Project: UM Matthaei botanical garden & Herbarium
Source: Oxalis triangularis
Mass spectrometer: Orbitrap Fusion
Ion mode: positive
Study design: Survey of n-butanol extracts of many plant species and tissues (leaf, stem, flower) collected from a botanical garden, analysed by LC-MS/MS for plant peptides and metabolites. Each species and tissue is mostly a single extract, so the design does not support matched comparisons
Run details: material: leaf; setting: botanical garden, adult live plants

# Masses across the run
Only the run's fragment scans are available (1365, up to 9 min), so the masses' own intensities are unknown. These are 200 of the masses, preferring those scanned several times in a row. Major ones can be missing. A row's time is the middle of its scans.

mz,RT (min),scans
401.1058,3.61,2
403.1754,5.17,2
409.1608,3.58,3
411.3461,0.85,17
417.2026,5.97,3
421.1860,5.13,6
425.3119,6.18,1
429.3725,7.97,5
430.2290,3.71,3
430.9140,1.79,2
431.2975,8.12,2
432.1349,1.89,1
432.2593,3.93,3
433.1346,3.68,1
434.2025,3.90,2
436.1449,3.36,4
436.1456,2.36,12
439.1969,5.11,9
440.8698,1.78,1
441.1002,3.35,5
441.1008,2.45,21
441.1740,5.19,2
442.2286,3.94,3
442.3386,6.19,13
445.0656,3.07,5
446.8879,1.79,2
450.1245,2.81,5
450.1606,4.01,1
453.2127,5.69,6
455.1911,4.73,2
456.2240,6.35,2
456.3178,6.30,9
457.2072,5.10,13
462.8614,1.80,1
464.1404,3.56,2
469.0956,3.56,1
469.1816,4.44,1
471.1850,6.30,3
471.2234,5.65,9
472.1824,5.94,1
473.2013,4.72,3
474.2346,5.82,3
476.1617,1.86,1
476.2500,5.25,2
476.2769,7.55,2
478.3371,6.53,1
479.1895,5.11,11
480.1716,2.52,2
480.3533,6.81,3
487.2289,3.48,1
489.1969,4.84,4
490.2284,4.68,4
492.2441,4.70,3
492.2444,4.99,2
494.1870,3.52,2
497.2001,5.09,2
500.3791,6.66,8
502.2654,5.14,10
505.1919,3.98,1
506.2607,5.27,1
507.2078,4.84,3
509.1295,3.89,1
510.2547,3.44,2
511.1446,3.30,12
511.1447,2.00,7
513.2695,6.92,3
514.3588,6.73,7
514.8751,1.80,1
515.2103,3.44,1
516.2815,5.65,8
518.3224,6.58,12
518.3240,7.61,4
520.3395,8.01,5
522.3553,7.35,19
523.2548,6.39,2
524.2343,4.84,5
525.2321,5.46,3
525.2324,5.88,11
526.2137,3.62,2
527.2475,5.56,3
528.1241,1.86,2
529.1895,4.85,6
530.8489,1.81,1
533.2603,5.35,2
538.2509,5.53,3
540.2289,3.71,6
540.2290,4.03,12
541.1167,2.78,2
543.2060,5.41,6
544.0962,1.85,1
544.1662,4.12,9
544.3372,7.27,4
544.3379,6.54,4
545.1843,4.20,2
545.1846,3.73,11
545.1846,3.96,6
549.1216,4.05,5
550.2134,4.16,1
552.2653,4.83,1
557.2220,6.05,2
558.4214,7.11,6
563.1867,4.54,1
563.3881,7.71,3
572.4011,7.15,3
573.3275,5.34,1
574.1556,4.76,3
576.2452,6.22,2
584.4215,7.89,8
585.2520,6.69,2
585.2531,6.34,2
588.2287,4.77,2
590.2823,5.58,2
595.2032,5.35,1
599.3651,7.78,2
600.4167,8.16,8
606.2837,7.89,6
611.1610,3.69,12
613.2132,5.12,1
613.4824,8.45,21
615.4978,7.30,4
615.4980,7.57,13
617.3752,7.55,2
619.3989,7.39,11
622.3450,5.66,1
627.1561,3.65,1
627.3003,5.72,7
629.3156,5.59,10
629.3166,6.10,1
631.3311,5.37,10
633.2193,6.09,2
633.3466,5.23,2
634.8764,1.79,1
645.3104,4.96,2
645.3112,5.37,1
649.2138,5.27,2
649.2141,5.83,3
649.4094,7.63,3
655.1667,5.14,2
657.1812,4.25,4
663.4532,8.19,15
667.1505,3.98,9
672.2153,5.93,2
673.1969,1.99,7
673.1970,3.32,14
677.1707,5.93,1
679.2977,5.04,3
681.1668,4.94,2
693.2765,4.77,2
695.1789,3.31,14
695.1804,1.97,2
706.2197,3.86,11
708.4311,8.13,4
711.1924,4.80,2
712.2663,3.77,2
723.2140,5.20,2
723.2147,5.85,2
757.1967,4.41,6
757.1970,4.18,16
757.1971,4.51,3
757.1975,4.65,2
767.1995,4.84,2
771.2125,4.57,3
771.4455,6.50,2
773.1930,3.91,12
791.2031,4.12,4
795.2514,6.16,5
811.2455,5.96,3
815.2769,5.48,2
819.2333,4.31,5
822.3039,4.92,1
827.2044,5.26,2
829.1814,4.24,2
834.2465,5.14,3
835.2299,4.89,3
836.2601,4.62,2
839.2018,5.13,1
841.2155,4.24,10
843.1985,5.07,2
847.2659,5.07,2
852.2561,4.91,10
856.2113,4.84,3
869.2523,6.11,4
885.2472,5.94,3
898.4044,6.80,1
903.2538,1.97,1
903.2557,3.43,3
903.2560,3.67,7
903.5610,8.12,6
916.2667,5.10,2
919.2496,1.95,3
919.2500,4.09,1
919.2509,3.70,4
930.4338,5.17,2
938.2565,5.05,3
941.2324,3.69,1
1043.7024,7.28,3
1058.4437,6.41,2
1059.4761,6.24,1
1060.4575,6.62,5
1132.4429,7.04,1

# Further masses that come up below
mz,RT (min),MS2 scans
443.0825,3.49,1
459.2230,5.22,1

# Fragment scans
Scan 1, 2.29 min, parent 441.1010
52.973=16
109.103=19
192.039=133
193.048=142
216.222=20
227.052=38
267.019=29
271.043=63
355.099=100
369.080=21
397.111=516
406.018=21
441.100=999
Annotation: Likely formula C17H22O12 ([M+Na]+, ion C17H22NaO12+). Likely class: Organooxygen compounds.
Chance of each structure for C17H22O12 [M+Na]+: 13% COc1cc(O)cc(OC)c1OC1OC(COC(=O)CC(=O)O)C(O)C(O)C1O (in silico); 11% COc1cc(OC2OC(COC(=O)CC(=O)O)C(O)C(O)C2O)cc(OC)c1O (in silico); 76% other
Peak assignments: m/z 441.100 C17H22NaO12+ precursor; m/z 397.111 C16H22NaO10+ (loss of CO2); m/z 369.080 C14H18NaO10+ (loss of C3H4O2); m/z 271.043 C9H12NaO8+; m/z 193.048 C8H10NaO4+; m/z 192.039 C8H9NaO4+•

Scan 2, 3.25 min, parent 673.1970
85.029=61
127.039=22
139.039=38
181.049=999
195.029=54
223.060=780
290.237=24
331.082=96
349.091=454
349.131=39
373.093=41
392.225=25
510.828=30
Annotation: Likely formula C29H36O18 ([M+H]+, ion C29H37O18+).
Peak assignments: m/z 373.093 C19H17O8+; m/z 349.091 C17H17O8+; m/z 331.082 C17H15O7+; m/z 223.060 C11H11O5+; m/z 195.029 C9H7O5+; m/z 181.049 C9H9O4+; m/z 85.029 C4H5O2+

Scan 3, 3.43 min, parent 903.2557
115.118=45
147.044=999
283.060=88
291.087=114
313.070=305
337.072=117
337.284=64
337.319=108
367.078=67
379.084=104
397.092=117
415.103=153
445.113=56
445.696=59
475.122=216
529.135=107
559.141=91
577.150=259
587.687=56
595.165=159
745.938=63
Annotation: [M+H]+ of C42H46O22; a weak lead is O=C(C=Cc1ccc(O)cc1)OCC1OC(OC2C(c3c(O)cc4oc(-c5ccc(OC6OC(CO)C(O)C(O)C6O)cc5)cc(=O)c4c3O)OC(CO)C(O)C2O)C(O)C(O)C1O or something close to it. Likely class: Flavonoids.
Chance of each structure for C42H46O22 [M+H]+: 27% O=C(C=Cc1ccc(O)cc1)OCC1OC(OC2C(c3c(O)cc4oc(-c5ccc(OC6OC(CO)C(O)C(O)C6O)cc5)cc(=O)c4c3O)OC(CO)C(O)C2O)C(O)C(O)C1O; 73% other
Peak assignments: m/z 595.165 C27H31O15+; m/z 577.150 C16H33O22+; m/z 529.135 C26H25O12+; m/z 445.113 C22H21O10+; m/z 415.103 C21H19O9+; m/z 397.092 C21H17O8+; m/z 379.084 C21H15O7+; m/z 337.072 C19H13O6+; m/z 313.070 C17H13O6+; m/z 291.087 C15H15O6+; m/z 283.060 C16H11O5+; m/z 147.044 C9H7O2+

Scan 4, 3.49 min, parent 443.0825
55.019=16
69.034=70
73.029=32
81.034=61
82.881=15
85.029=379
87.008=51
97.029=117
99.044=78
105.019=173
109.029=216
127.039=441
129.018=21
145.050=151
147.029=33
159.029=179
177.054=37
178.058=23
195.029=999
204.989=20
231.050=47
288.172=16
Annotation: [M+H]+ of C18H18O13; a weak lead is O=C(O)CC(=O)OCC1OC(Oc2cc(O)c(O)c3oc(=O)ccc23)C(O)C(O)C1O or something close to it.
Chance of each structure for C18H18O13 [M+H]+: 13% O=C(O)CC(=O)OCC1OC(Oc2cc(O)c(O)c3oc(=O)ccc23)C(O)C(O)C1O; 5% O=C(O)CC(=O)OCC1OC(Oc2coc3cc(O)cc(O)c3c2=O)C(O)C(O)C1O (in silico); 82% other
Peak assignments: m/z 231.050 C9H11O7+; m/z 195.029 C9H7O5+; m/z 159.029 C6H7O5+; m/z 145.050 C6H9O4+; m/z 127.039 C6H7O3+; m/z 109.029 C6H5O2+; m/z 105.019 C3H5O4+; m/z 99.044 C5H7O2+; m/z 97.029 C5H5O2+; m/z 87.008 C3H3O3+; m/z 85.029 C4H5O2+; m/z 81.034 C5H5O+; m/z 69.034 C4H5O+

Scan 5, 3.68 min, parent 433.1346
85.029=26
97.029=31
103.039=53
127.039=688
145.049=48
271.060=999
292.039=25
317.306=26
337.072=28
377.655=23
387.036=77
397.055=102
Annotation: Likely Licoagroside B, Cc1occc(=O)c1OC1OC(COC(=O)CC(C)(O)CC(=O)O)C(O)C(O)C1O or a close isomer (C18H24O12, [M+H]+).
Chance of each structure for C18H24O12 [M+H]+: 39% Licoagroside B, Cc1occc(=O)c1OC1OC(COC(=O)CC(C)(O)CC(=O)O)C(O)C(O)C1O; 61% other
Peak assignments: m/z 271.060 C15H11O5+; m/z 145.049 C6H9O4+; m/z 127.039 C6H7O3+; m/z 103.039 C4H7O3+

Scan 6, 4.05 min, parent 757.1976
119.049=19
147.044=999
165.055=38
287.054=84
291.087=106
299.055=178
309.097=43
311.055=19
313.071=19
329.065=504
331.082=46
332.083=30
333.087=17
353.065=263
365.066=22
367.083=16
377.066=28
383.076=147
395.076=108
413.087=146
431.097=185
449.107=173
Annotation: Level 3: C36H36O18 | [M+H]+ | Isoorientin-2''-O-(6'''-(E)-P-coumaroyl)-glucoside or isomer | O=C(C=Cc1ccc(O)cc1)OCC1OC(OC2C(c3c(O)cc4oc(-c5ccc(O)c(O)c5)cc(=O)c4c3O)OC(CO)C(O)C2O)C(O)C(O)C1O. (Phenylpropanoids and polyketides > Flavonoids).
Peak assignments: m/z 449.107 C21H21O11+; m/z 413.087 C21H17O9+; m/z 383.076 C20H15O8+; m/z 377.066 C21H13O7+; m/z 353.065 C19H13O7+; m/z 329.065 C17H13O7+; m/z 313.071 C17H13O6+; m/z 309.097 C15H17O7+; m/z 299.055 C16H11O6+; m/z 291.087 C15H15O6+; m/z 165.055 C9H9O3+; m/z 147.044 C9H7O2+

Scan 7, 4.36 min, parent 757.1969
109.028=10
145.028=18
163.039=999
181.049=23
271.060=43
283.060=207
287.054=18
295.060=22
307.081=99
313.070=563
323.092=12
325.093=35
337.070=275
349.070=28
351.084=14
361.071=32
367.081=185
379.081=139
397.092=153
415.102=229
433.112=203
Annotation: [M+H]+ of C36H36O18; a weak lead is O=C(C=Cc1ccc(O)c(O)c1)OCC1OC(OC2C(c3c(O)cc4oc(-c5ccc(O)cc5)cc(=O)c4c3O)OC(CO)C(O)C2O)C(O)C(O)C1O or something close to it.
Chance of each structure for C36H36O18 [M+H]+: 23% O=C(C=Cc1ccc(O)c(O)c1)OCC1OC(OC2C(c3c(O)cc4oc(-c5ccc(O)cc5)cc(=O)c4c3O)OC(CO)C(O)C2O)C(O)C(O)C1O; 8% Isovitexin 7-O-(6'''-caffeoyl)-glucopyranoside, O=C(C=Cc1ccc(O)c(O)c1)OCC1OC(Oc2cc3oc(-c4ccc(O)cc4)cc(=O)c3c(O)c2C2OC(CO)C(O)C(O)C2O)C(O)C(O)C1O; 69% other
Peak assignments: m/z 433.112 C21H21O10+; m/z 415.102 C21H19O9+; m/z 397.092 C21H17O8+; m/z 379.081 C21H15O7+; m/z 367.081 C20H15O7+; m/z 337.070 C19H13O6+; m/z 313.070 C17H13O6+; m/z 307.081 C15H15O7+; m/z 283.060 C16H11O5+; m/z 271.060 C15H11O5+; m/z 163.039 C9H7O3+

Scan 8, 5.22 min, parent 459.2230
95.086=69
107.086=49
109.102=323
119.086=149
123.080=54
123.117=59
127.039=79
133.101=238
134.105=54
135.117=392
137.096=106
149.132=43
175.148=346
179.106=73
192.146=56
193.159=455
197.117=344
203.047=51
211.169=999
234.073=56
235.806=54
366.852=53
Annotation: [M+H]+ of C22H34O10; a weak lead is CC1=CC(=O)CC(C)(C)C1CCC(C)OC1OC(COC(=O)CC(=O)O)C(O)C(O)C1O or something close to it. Likely class: Fatty Acyls.
Peak assignments: m/z 211.169 C13H23O2+; m/z 193.159 C13H21O+; m/z 179.106 C11H15O2+; m/z 175.148 C13H19+; m/z 149.132 C11H17+; m/z 137.096 C9H13O+; m/z 135.117 C10H15+; m/z 133.101 C10H13+; m/z 127.039 C6H7O3+; m/z 123.117 C9H15+; m/z 123.080 C8H11O+; m/z 119.086 C9H11+; m/z 109.102 C8H13+; m/z 107.086 C8H11+; m/z 95.086 C7H11+

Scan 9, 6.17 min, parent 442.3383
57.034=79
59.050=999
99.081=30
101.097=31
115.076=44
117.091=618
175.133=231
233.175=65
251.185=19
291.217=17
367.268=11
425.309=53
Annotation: [M+NH4]+ of C21H44O8, probably PPG (7), CC(O)COC(C)COC(C)COC(C)COC(C)COC(C)COC(C)CO. Likely class: Organooxygen compounds.
Chance of each structure for C21H44O8 [M+NH4]+: 86% PPG (7), CC(O)COC(C)COC(C)COC(C)COC(C)COC(C)COC(C)CO; 3% CC(O)COCC(C)OCC(C)OCC(C)OCC(C)OCC(C)OCC(C)O; 11% other
Peak assignments: m/z 233.175 C12H25O4+; m/z 175.133 C9H19O3+; m/z 117.091 C6H13O2+; m/z 115.076 C6H11O2+; m/z 59.050 C3H7O+; m/z 57.034 C3H5O+

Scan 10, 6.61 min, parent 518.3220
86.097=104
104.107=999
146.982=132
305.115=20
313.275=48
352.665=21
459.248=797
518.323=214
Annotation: LPC 16:0, C24H50NO7P, [M+Na]+ (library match).
Peak assignments: m/z 518.323 C24H50NNaO7P+ precursor; m/z 459.248 C21H41NaO7P+ (loss of C3H9N); m/z 313.275 C19H37O3+; m/z 146.982 C2H5NaO4P+; m/z 104.107 C5H14NO+; m/z 86.097 C5H12N+

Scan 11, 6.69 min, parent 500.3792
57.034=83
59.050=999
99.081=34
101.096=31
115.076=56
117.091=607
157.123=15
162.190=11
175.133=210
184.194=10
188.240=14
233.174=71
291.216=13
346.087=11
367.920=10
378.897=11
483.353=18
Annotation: [M+NH4]+ of C24H50O9, probably PPG (8), CC(O)COC(C)COC(C)COC(C)COC(C)COC(C)COC(C)COC(C)CO. Likely class: Organooxygen compounds.
Chance of each structure for C24H50O9 [M+NH4]+: 72% PPG (8), CC(O)COC(C)COC(C)COC(C)COC(C)COC(C)COC(C)COC(C)CO; 6% CC(O)COC(C)COC(C)COC(C)COCC(C)OCC(C)OCC(C)OCC(C)O; 22% other
Peak assignments: m/z 233.174 C12H25O4+; m/z 175.133 C9H19O3+; m/z 117.091 C6H13O2+; m/z 115.076 C6H11O2+; m/z 59.050 C3H7O+; m/z 57.034 C3H5O+

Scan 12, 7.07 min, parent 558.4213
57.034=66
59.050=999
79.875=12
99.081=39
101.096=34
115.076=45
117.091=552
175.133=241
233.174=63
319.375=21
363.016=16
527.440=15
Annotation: C27H56O10, seen as [M+NH4]+; assigned to PPG (9), CC(O)COC(C)COC(C)COC(C)COC(C)COC(C)COC(C)COC(C)COC(C)CO. Likely class: Organooxygen compounds.
Chance of each structure for C27H56O10 [M+NH4]+: 97% PPG (9), CC(O)COC(C)COC(C)COC(C)COC(C)COC(C)COC(C)COC(C)COC(C)CO; 3% other
Peak assignments: m/z 175.133 C9H19O3+; m/z 117.091 C6H13O2+; m/z 115.076 C6H11O2+; m/z 59.050 C3H7O+; m/z 57.034 C3H5O+

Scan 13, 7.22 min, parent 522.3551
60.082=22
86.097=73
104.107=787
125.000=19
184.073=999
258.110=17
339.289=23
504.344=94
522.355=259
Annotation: [M+H]+ of LPC 18:1, C26H52NO7P (rule-based lipid annotation).
Peak assignments: m/z 522.355 C26H53NO7P+ precursor; m/z 504.344 C26H51NO6P+ (loss of H2O); m/z 184.073 C5H15NO4P+; m/z 104.107 C5H14NO+; m/z 86.097 C5H12N+

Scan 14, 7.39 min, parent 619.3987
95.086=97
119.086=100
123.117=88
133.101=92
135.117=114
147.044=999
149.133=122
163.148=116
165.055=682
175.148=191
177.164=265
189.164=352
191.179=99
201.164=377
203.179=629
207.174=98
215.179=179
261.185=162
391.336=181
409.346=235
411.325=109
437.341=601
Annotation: [M+H]+ of C39H54O6; a weak lead is 3-O-cis-Coumaroylmaslinic acid, CC1(C)CCC2(C(=O)O)CCC3(C)C(=CCC4C5(C)CC(O)C(OC(=O)C=Cc6ccc(O)cc6)C(C)(C)C5CCC43C)C2C1 or something close to it. Likely class: Prenol lipids.
Chance of each structure for C39H54O6 [M+H]+: 15% 3-O-cis-Coumaroylmaslinic acid, CC1(C)CCC2(C(=O)O)CCC3(C)C(=CCC4C5(C)CC(O)C(OC(=O)C=Cc6ccc(O)cc6)C(C)(C)C5CCC43C)C2C1; 9% CC1CCC2(C(=O)O)CCC3(C)C(=CCC4C5(C)CC(O)C(OC(=O)C=Cc6ccc(O)cc6)C(C)(C)C5CCC43C)C2C1C; 76% other
Peak assignments: m/z 437.341 C30H45O2+; m/z 409.346 C29H45O+; m/z 391.336 C29H43+; m/z 261.185 C17H25O2+; m/z 215.179 C16H23+; m/z 207.174 C14H23O+; m/z 203.179 C15H23+; m/z 201.164 C15H21+; m/z 191.179 C14H23+; m/z 189.164 C14H21+; m/z 177.164 C13H21+; m/z 175.148 C13H19+; m/z 165.055 C9H9O3+; m/z 163.148 C12H19+; m/z 149.133 C11H17+; m/z 147.044 C9H7O2+; m/z 135.117 C10H15+; m/z 133.101 C10H13+; m/z 123.117 C9H15+; m/z 119.086 C9H11+; m/z 95.086 C7H11+

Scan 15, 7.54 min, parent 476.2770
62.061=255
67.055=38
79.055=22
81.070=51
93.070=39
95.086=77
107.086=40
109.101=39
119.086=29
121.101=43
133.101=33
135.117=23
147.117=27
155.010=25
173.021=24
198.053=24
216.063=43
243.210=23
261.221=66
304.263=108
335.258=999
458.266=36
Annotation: Lipid: LPE 18:3 (C23H42NO7P, [M+H]+).
Peak assignments: m/z 335.258 C21H35O3+; m/z 304.263 C20H34NO+; m/z 261.221 C18H29O+; m/z 216.063 C5H15NO6P+; m/z 121.101 C9H13+; m/z 107.086 C8H11+; m/z 95.086 C7H11+; m/z 81.070 C6H9+; m/z 62.061 C2H8NO+

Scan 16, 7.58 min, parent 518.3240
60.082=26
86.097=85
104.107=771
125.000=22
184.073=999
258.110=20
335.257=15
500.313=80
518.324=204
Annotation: [M+H]+ of LPC 18:3, C26H48NO7P (rule-based lipid annotation).
Peak assignments: m/z 518.324 C26H49NO7P+ precursor; m/z 500.313 C26H47NO6P+ (loss of H2O); m/z 184.073 C5H15NO4P+; m/z 104.107 C5H14NO+; m/z 86.097 C5H12N+

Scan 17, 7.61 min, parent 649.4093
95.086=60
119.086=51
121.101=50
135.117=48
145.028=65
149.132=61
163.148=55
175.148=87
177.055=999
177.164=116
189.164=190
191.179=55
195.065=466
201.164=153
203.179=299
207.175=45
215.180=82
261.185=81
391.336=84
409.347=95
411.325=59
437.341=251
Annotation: [M+H]+ of C40H56O7; a weak lead is Eucalyptolic acid, COc1cc(C=CC(=O)OC2C(O)CC3(C)C(CCC4(C)C3CC=C3C5CC(C)(C)CCC5(C(=O)O)CCC34C)C2(C)C)ccc1O or something close to it. Likely class: Prenol lipids.
Peak assignments: m/z 437.341 C30H45O2+; m/z 409.347 C29H45O+; m/z 391.336 C29H43+; m/z 261.185 C17H25O2+; m/z 215.180 C16H23+; m/z 207.175 C14H23O+; m/z 203.179 C15H23+; m/z 201.164 C15H21+; m/z 195.065 C10H11O4+; m/z 191.179 C14H23+; m/z 189.164 C14H21+; m/z 177.164 C13H21+; m/z 177.055 C10H9O3+; m/z 175.148 C13H19+; m/z 163.148 C12H19+; m/z 149.132 C11H17+; m/z 145.028 C9H5O2+; m/z 135.117 C10H15+; m/z 121.101 C9H13+; m/z 119.086 C9H11+; m/z 95.086 C7H11+

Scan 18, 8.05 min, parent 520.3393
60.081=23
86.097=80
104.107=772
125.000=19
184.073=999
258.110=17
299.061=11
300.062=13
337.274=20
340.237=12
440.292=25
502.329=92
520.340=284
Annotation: lysophosphatidylcholine; LPC 18:2; C26H50NO7P; [M+H]+.
Peak assignments: m/z 520.340 C26H51NO7P+ precursor; m/z 502.329 C26H49NO6P+ (loss of H2O); m/z 184.073 C5H15NO4P+; m/z 104.107 C5H14NO+; m/z 86.097 C5H12N+

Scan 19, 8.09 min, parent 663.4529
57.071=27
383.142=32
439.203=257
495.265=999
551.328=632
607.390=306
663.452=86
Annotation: Tris(2,4-di-tert-butylphenyl)phosphate, C42H63O4P, [M+H]+, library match (level 2). SMILES CC(C)(C)c1ccc(OP(=O)(Oc2ccc(C(C)(C)C)cc2C(C)(C)C)Oc2ccc(C(C)(C)C)cc2C(C)(C)C)c(C(C)(C)C)c1.
Peak assignments: m/z 663.452 C42H64O4P+ precursor; m/z 607.390 C38H56O4P+ (loss of C4H8); m/z 551.328 C34H48O4P+; m/z 495.265 C30H40O4P+; m/z 439.203 C26H32O4P+; m/z 383.142 C22H24O4P+

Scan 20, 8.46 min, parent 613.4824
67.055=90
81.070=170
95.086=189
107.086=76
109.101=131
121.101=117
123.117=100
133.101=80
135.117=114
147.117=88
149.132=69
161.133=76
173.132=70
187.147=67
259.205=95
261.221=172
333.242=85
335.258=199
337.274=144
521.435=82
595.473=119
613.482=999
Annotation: Likely formula C39H64O5 ([M+H]+, ion C39H65O5+). Likely class: Glycerolipids.
Peak assignments: m/z 613.482 C39H65O5+ precursor; m/z 595.473 C39H63O4+ (loss of H2O); m/z 521.435 C36H57O2+ (loss of C3H8O3); m/z 337.274 C21H37O3+; m/z 335.258 C21H35O3+; m/z 173.132 C13H17+; m/z 161.133 C12H17+; m/z 149.132 C11H17+; m/z 147.117 C11H15+; m/z 135.117 C10H15+; m/z 133.101 C10H13+; m/z 123.117 C9H15+; m/z 121.101 C9H13+; m/z 109.101 C8H13+; m/z 107.086 C8H11+; m/z 95.086 C7H11+; m/z 81.070 C6H9+; m/z 67.055 C5H7+

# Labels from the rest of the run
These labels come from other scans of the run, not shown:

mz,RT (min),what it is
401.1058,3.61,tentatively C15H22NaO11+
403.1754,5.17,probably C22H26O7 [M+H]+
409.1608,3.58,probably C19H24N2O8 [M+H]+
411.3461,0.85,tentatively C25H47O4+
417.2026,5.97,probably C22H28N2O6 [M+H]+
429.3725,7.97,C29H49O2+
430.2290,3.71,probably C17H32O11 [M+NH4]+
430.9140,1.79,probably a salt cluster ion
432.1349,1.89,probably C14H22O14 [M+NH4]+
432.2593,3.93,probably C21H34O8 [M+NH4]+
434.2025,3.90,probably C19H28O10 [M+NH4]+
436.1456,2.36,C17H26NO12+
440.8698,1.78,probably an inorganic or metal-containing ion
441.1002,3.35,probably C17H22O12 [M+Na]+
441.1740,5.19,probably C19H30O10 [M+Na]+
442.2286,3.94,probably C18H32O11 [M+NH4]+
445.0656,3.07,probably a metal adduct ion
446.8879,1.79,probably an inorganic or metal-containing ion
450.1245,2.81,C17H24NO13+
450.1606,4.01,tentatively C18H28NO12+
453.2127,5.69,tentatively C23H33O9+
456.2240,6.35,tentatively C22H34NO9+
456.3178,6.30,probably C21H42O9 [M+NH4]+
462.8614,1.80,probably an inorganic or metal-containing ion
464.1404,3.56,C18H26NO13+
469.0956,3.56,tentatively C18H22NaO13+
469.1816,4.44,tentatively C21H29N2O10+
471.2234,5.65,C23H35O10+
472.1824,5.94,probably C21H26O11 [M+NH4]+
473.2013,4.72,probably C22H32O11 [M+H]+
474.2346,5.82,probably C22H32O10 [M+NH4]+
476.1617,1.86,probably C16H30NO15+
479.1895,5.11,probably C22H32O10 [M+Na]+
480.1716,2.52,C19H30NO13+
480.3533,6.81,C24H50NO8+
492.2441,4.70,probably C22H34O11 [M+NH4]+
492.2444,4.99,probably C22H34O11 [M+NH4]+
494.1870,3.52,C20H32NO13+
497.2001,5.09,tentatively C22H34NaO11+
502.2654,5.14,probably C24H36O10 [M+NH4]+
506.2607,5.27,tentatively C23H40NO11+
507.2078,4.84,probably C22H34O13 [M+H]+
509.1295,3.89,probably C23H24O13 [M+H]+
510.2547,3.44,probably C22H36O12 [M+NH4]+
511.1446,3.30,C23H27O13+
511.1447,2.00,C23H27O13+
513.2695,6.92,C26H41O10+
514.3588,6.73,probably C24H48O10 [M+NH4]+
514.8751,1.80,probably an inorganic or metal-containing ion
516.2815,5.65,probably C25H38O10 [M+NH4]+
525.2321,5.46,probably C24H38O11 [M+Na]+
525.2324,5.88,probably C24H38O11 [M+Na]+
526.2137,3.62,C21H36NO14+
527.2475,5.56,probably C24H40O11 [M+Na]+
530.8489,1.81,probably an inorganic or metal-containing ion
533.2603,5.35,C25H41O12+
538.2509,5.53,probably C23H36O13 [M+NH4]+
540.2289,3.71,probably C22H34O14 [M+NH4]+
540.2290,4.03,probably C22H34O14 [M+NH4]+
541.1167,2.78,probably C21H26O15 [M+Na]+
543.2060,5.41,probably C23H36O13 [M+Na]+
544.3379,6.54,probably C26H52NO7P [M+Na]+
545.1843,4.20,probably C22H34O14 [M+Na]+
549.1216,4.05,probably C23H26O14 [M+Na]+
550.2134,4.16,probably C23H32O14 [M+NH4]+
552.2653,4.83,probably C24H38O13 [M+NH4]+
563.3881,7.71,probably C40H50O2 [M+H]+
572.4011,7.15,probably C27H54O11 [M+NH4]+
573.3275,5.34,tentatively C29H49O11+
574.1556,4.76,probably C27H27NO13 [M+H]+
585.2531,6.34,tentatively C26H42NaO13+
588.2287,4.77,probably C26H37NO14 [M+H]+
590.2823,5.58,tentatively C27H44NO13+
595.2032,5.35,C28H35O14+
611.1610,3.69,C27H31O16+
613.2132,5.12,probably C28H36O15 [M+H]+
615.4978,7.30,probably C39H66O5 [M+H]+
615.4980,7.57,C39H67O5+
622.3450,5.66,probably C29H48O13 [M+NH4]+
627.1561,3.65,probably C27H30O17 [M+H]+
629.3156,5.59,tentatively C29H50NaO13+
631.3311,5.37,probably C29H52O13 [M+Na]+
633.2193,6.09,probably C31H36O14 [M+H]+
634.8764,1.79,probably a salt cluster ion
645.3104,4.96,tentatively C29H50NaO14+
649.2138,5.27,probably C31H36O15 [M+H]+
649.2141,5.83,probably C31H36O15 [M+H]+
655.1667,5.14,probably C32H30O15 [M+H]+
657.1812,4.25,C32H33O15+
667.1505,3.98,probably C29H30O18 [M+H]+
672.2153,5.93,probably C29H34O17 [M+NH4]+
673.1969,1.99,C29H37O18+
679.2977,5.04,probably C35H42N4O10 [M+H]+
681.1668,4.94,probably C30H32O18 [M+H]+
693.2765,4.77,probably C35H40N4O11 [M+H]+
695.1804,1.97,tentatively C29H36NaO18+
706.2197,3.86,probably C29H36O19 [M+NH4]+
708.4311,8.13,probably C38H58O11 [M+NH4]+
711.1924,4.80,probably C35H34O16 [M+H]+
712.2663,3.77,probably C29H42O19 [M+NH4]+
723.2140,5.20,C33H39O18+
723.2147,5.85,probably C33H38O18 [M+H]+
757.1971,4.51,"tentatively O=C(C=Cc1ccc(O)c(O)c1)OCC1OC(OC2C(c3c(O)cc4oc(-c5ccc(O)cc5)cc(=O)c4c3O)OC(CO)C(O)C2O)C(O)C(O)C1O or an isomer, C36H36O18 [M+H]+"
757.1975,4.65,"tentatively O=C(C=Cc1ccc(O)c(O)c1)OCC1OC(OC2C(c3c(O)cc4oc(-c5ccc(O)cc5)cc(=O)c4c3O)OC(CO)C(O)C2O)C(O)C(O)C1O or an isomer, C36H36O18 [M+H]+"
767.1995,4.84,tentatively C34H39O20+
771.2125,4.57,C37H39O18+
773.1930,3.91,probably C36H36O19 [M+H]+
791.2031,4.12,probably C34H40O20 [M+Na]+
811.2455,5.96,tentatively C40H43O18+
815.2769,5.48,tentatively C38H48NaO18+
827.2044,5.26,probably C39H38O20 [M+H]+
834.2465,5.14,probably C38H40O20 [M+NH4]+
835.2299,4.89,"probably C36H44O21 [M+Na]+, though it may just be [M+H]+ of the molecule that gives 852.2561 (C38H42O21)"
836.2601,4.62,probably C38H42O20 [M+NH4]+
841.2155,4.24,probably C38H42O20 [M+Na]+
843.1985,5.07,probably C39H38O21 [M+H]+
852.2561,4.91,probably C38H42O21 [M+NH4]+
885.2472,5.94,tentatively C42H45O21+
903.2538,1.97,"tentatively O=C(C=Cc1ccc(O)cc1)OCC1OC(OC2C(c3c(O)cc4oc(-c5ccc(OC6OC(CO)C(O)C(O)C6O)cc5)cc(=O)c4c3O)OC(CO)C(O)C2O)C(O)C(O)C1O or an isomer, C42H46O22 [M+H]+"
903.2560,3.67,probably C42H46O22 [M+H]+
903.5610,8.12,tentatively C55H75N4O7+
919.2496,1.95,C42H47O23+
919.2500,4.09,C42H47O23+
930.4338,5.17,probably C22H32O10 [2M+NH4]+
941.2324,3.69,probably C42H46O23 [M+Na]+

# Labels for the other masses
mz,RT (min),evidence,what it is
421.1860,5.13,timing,probably [M+H-2H2O]+ of the molecule that gives 930.4338 (C22H32O10)
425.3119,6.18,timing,"probably [M+H]+ of the molecule that gives 442.3386 (likely PPG (7)), usually a lab contaminant"
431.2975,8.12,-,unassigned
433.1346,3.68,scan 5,"likely Licoagroside B or an isomer, C18H24O12 [M+H]+"
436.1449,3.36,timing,probably [M+NH4]+ of the molecule that gives 441.1002 (C17H22O12)
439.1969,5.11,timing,probably [M+H-H2O]+ of the molecule that gives 930.4338 (C22H32O10)
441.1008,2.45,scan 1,probably C17H22O12 [M+Na]+
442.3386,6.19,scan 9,"likely PPG (7), C21H44O8 [M+NH4]+, usually a lab contaminant"
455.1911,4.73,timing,probably [M+H-H2O]+ of the molecule that gives 473.2013 (C22H32O11)
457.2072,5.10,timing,probably [M+H]+ of the molecule that gives 930.4338 (C22H32O10)
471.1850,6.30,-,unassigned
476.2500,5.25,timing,probably [M+NH4]+ of the molecule that gives 459.2230 (C22H34O10)
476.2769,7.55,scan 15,"LPE 18:3, C23H42NO7P [M+H]+"
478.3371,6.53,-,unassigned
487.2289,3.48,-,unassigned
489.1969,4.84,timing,probably [M+H-H2O]+ of the molecule that gives 507.2078 (C22H34O13)
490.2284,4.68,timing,probably [M+NH4]+ of the molecule that gives 473.2013 (C22H32O11)
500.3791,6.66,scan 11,"likely PPG (8), C24H50O9 [M+NH4]+, usually a lab contaminant"
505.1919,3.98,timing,probably [M+H-H2O]+ of the molecule that gives 540.2290 (C22H34O14)
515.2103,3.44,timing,probably [M+Na]+ of the molecule that gives 510.2547 (C22H36O12)
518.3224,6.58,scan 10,"putatively LPC 16:0, C24H50NO7P [M+Na]+"
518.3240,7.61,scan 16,"LPC 18:3, C26H48NO7P [M+H]+"
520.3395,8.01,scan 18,"LPC 18:2, C26H50NO7P [M+H]+"
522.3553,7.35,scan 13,"LPC 18:1, C26H52NO7P [M+H]+"
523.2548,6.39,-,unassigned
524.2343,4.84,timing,probably [M+NH4]+ of the molecule that gives 507.2078 (C22H34O13)
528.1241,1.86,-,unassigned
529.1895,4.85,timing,probably [M+Na]+ of the molecule that gives 507.2078 (C22H34O13)
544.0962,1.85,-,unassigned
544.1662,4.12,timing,probably [M+NH4]+ of the molecule that gives 549.1216 (C23H26O14)
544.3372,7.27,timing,probably [M+Na]+ of the molecule that gives 522.3553 (LPC 18:1)
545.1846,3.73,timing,probably [M+Na]+ of the molecule that gives 540.2289 (C22H34O14)
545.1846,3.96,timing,probably [M+Na]+ of the molecule that gives 540.2290 (C22H34O14)
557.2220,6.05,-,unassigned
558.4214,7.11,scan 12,"PPG (9), C27H56O10 [M+NH4]+, usually a lab contaminant"
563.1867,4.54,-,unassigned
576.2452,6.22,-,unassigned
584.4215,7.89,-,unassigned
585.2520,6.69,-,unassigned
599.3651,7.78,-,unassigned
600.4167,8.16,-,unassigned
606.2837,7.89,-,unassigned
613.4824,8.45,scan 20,probably C39H64O5 [M+H]+
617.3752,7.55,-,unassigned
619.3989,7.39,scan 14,"tentatively 3-O-cis-Coumaroylmaslinic acid or an isomer, C39H54O6 [M+H]+"
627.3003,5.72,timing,probably [M+Na]+ of the molecule that gives 622.3450 (C29H48O13)
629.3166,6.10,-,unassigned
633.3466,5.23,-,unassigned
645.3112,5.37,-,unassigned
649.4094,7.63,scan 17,"tentatively Eucalyptolic acid or an isomer, C40H56O7 [M+H]+"
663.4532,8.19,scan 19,"putatively Tris(2,4-di-tert-butylphenyl)phosphate, C42H63O4P [M+H]+, usually a lab contaminant"
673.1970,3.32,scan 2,probably C29H36O18 [M+H]+
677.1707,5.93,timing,probably [M+Na]+ of the molecule that gives 672.2153 (C29H34O17)
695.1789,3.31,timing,probably [M+Na]+ of the molecule that gives 673.1970 (C29H36O18)
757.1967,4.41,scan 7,"tentatively O=C(C=Cc1ccc(O)c(O)c1)OCC1OC(OC2C(c3c(O)cc4oc(-c5ccc(O)cc5)cc(=O)c4c3O)OC(CO)C(O)C2O)C(O)C(O)C1O or an isomer, C36H36O18 [M+H]+"
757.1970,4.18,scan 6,"tentatively Isoorientin-2''-O-(6'''-(E)-P-coumaroyl)-glucoside or an isomer, C36H36O18 [M+H]+"
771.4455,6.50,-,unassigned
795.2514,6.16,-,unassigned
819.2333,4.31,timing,probably [M+H]+ of the molecule that gives 841.2155 (C38H42O20)
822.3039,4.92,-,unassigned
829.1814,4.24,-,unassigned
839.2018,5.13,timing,probably [M+Na]+ of the molecule that gives 834.2465 (C38H40O20)
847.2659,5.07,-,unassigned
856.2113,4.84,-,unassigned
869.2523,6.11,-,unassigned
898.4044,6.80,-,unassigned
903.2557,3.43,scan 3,"tentatively O=C(C=Cc1ccc(O)cc1)OCC1OC(OC2C(c3c(O)cc4oc(-c5ccc(OC6OC(CO)C(O)C(O)C6O)cc5)cc(=O)c4c3O)OC(CO)C(O)C2O)C(O)C(O)C1O or an isomer, C42H46O22 [M+H]+"
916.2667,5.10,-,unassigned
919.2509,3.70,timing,probably [M+H]+ of the molecule that gives 941.2324 (C42H46O23)
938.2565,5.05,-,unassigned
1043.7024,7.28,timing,probably [2M+H]+ of the molecule that gives 522.3553 (LPC 18:1)
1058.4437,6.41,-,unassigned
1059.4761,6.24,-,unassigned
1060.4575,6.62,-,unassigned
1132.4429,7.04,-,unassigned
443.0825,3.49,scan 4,"tentatively O=C(O)CC(=O)OCC1OC(Oc2cc(O)c(O)c3oc(=O)ccc23)C(O)C(O)C1O or an isomer, C18H18O13 [M+H]+"
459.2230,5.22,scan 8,"tentatively CC1=CC(=O)CC(C)(C)C1CCC(C)OC1OC(COC(=O)CC(=O)O)C(O)C(O)C1O or an isomer, C22H34O10 [M+H]+"

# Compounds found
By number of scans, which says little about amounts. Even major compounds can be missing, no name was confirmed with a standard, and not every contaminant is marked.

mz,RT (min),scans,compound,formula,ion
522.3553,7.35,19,LPC 18:1,C26H52NO7P,[M+H]+
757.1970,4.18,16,tentatively Isoorientin-2''-O-(6'''-(E)-P-coumaroyl)-glucoside or an isomer,C36H36O18,[M+H]+
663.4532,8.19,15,"putatively Tris(2,4-di-tert-butylphenyl)phosphate, usually a lab contaminant",C42H63O4P,[M+H]+
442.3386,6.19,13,"likely PPG (7), usually a lab contaminant",C21H44O8,[M+NH4]+
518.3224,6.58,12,putatively LPC 16:0,C24H50NO7P,[M+Na]+
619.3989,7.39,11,tentatively 3-O-cis-Coumaroylmaslinic acid or an isomer,C39H54O6,[M+H]+
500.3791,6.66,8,"likely PPG (8), usually a lab contaminant",C24H50O9,[M+NH4]+
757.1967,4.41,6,tentatively O=C(C=Cc1ccc(O)c(O)c1)OCC1OC(OC2C(c3c(O)cc4oc(-c5ccc(O)cc5)cc(=O)c4c3O)OC(CO)C(O)C2O)C(O)C(O)C1O or an isomer,C36H36O18,[M+H]+
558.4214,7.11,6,"PPG (9), usually a lab contaminant",C27H56O10,[M+NH4]+
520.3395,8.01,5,LPC 18:2,C26H50NO7P,[M+H]+
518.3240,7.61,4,LPC 18:3,C26H48NO7P,[M+H]+
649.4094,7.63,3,tentatively Eucalyptolic acid or an isomer,C40H56O7,[M+H]+
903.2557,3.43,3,tentatively O=C(C=Cc1ccc(O)cc1)OCC1OC(OC2C(c3c(O)cc4oc(-c5ccc(OC6OC(CO)C(O)C(O)C6O)cc5)cc(=O)c4c3O)OC(CO)C(O)C2O)C(O)C(O)C1O or an isomer,C42H46O22,[M+H]+
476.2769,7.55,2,LPE 18:3,C23H42NO7P,[M+H]+
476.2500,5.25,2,tentatively CC1=CC(=O)CC(C)(C)C1CCC(C)OC1OC(COC(=O)CC(=O)O)C(O)C(O)C1O or an isomer,C22H34O10,probably [M+NH4]+
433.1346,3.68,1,likely Licoagroside B or an isomer,C18H24O12,[M+H]+
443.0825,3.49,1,tentatively O=C(O)CC(=O)OCC1OC(Oc2cc(O)c(O)c3oc(=O)ccc23)C(O)C(O)C1O or an isomer,C18H18O13,[M+H]+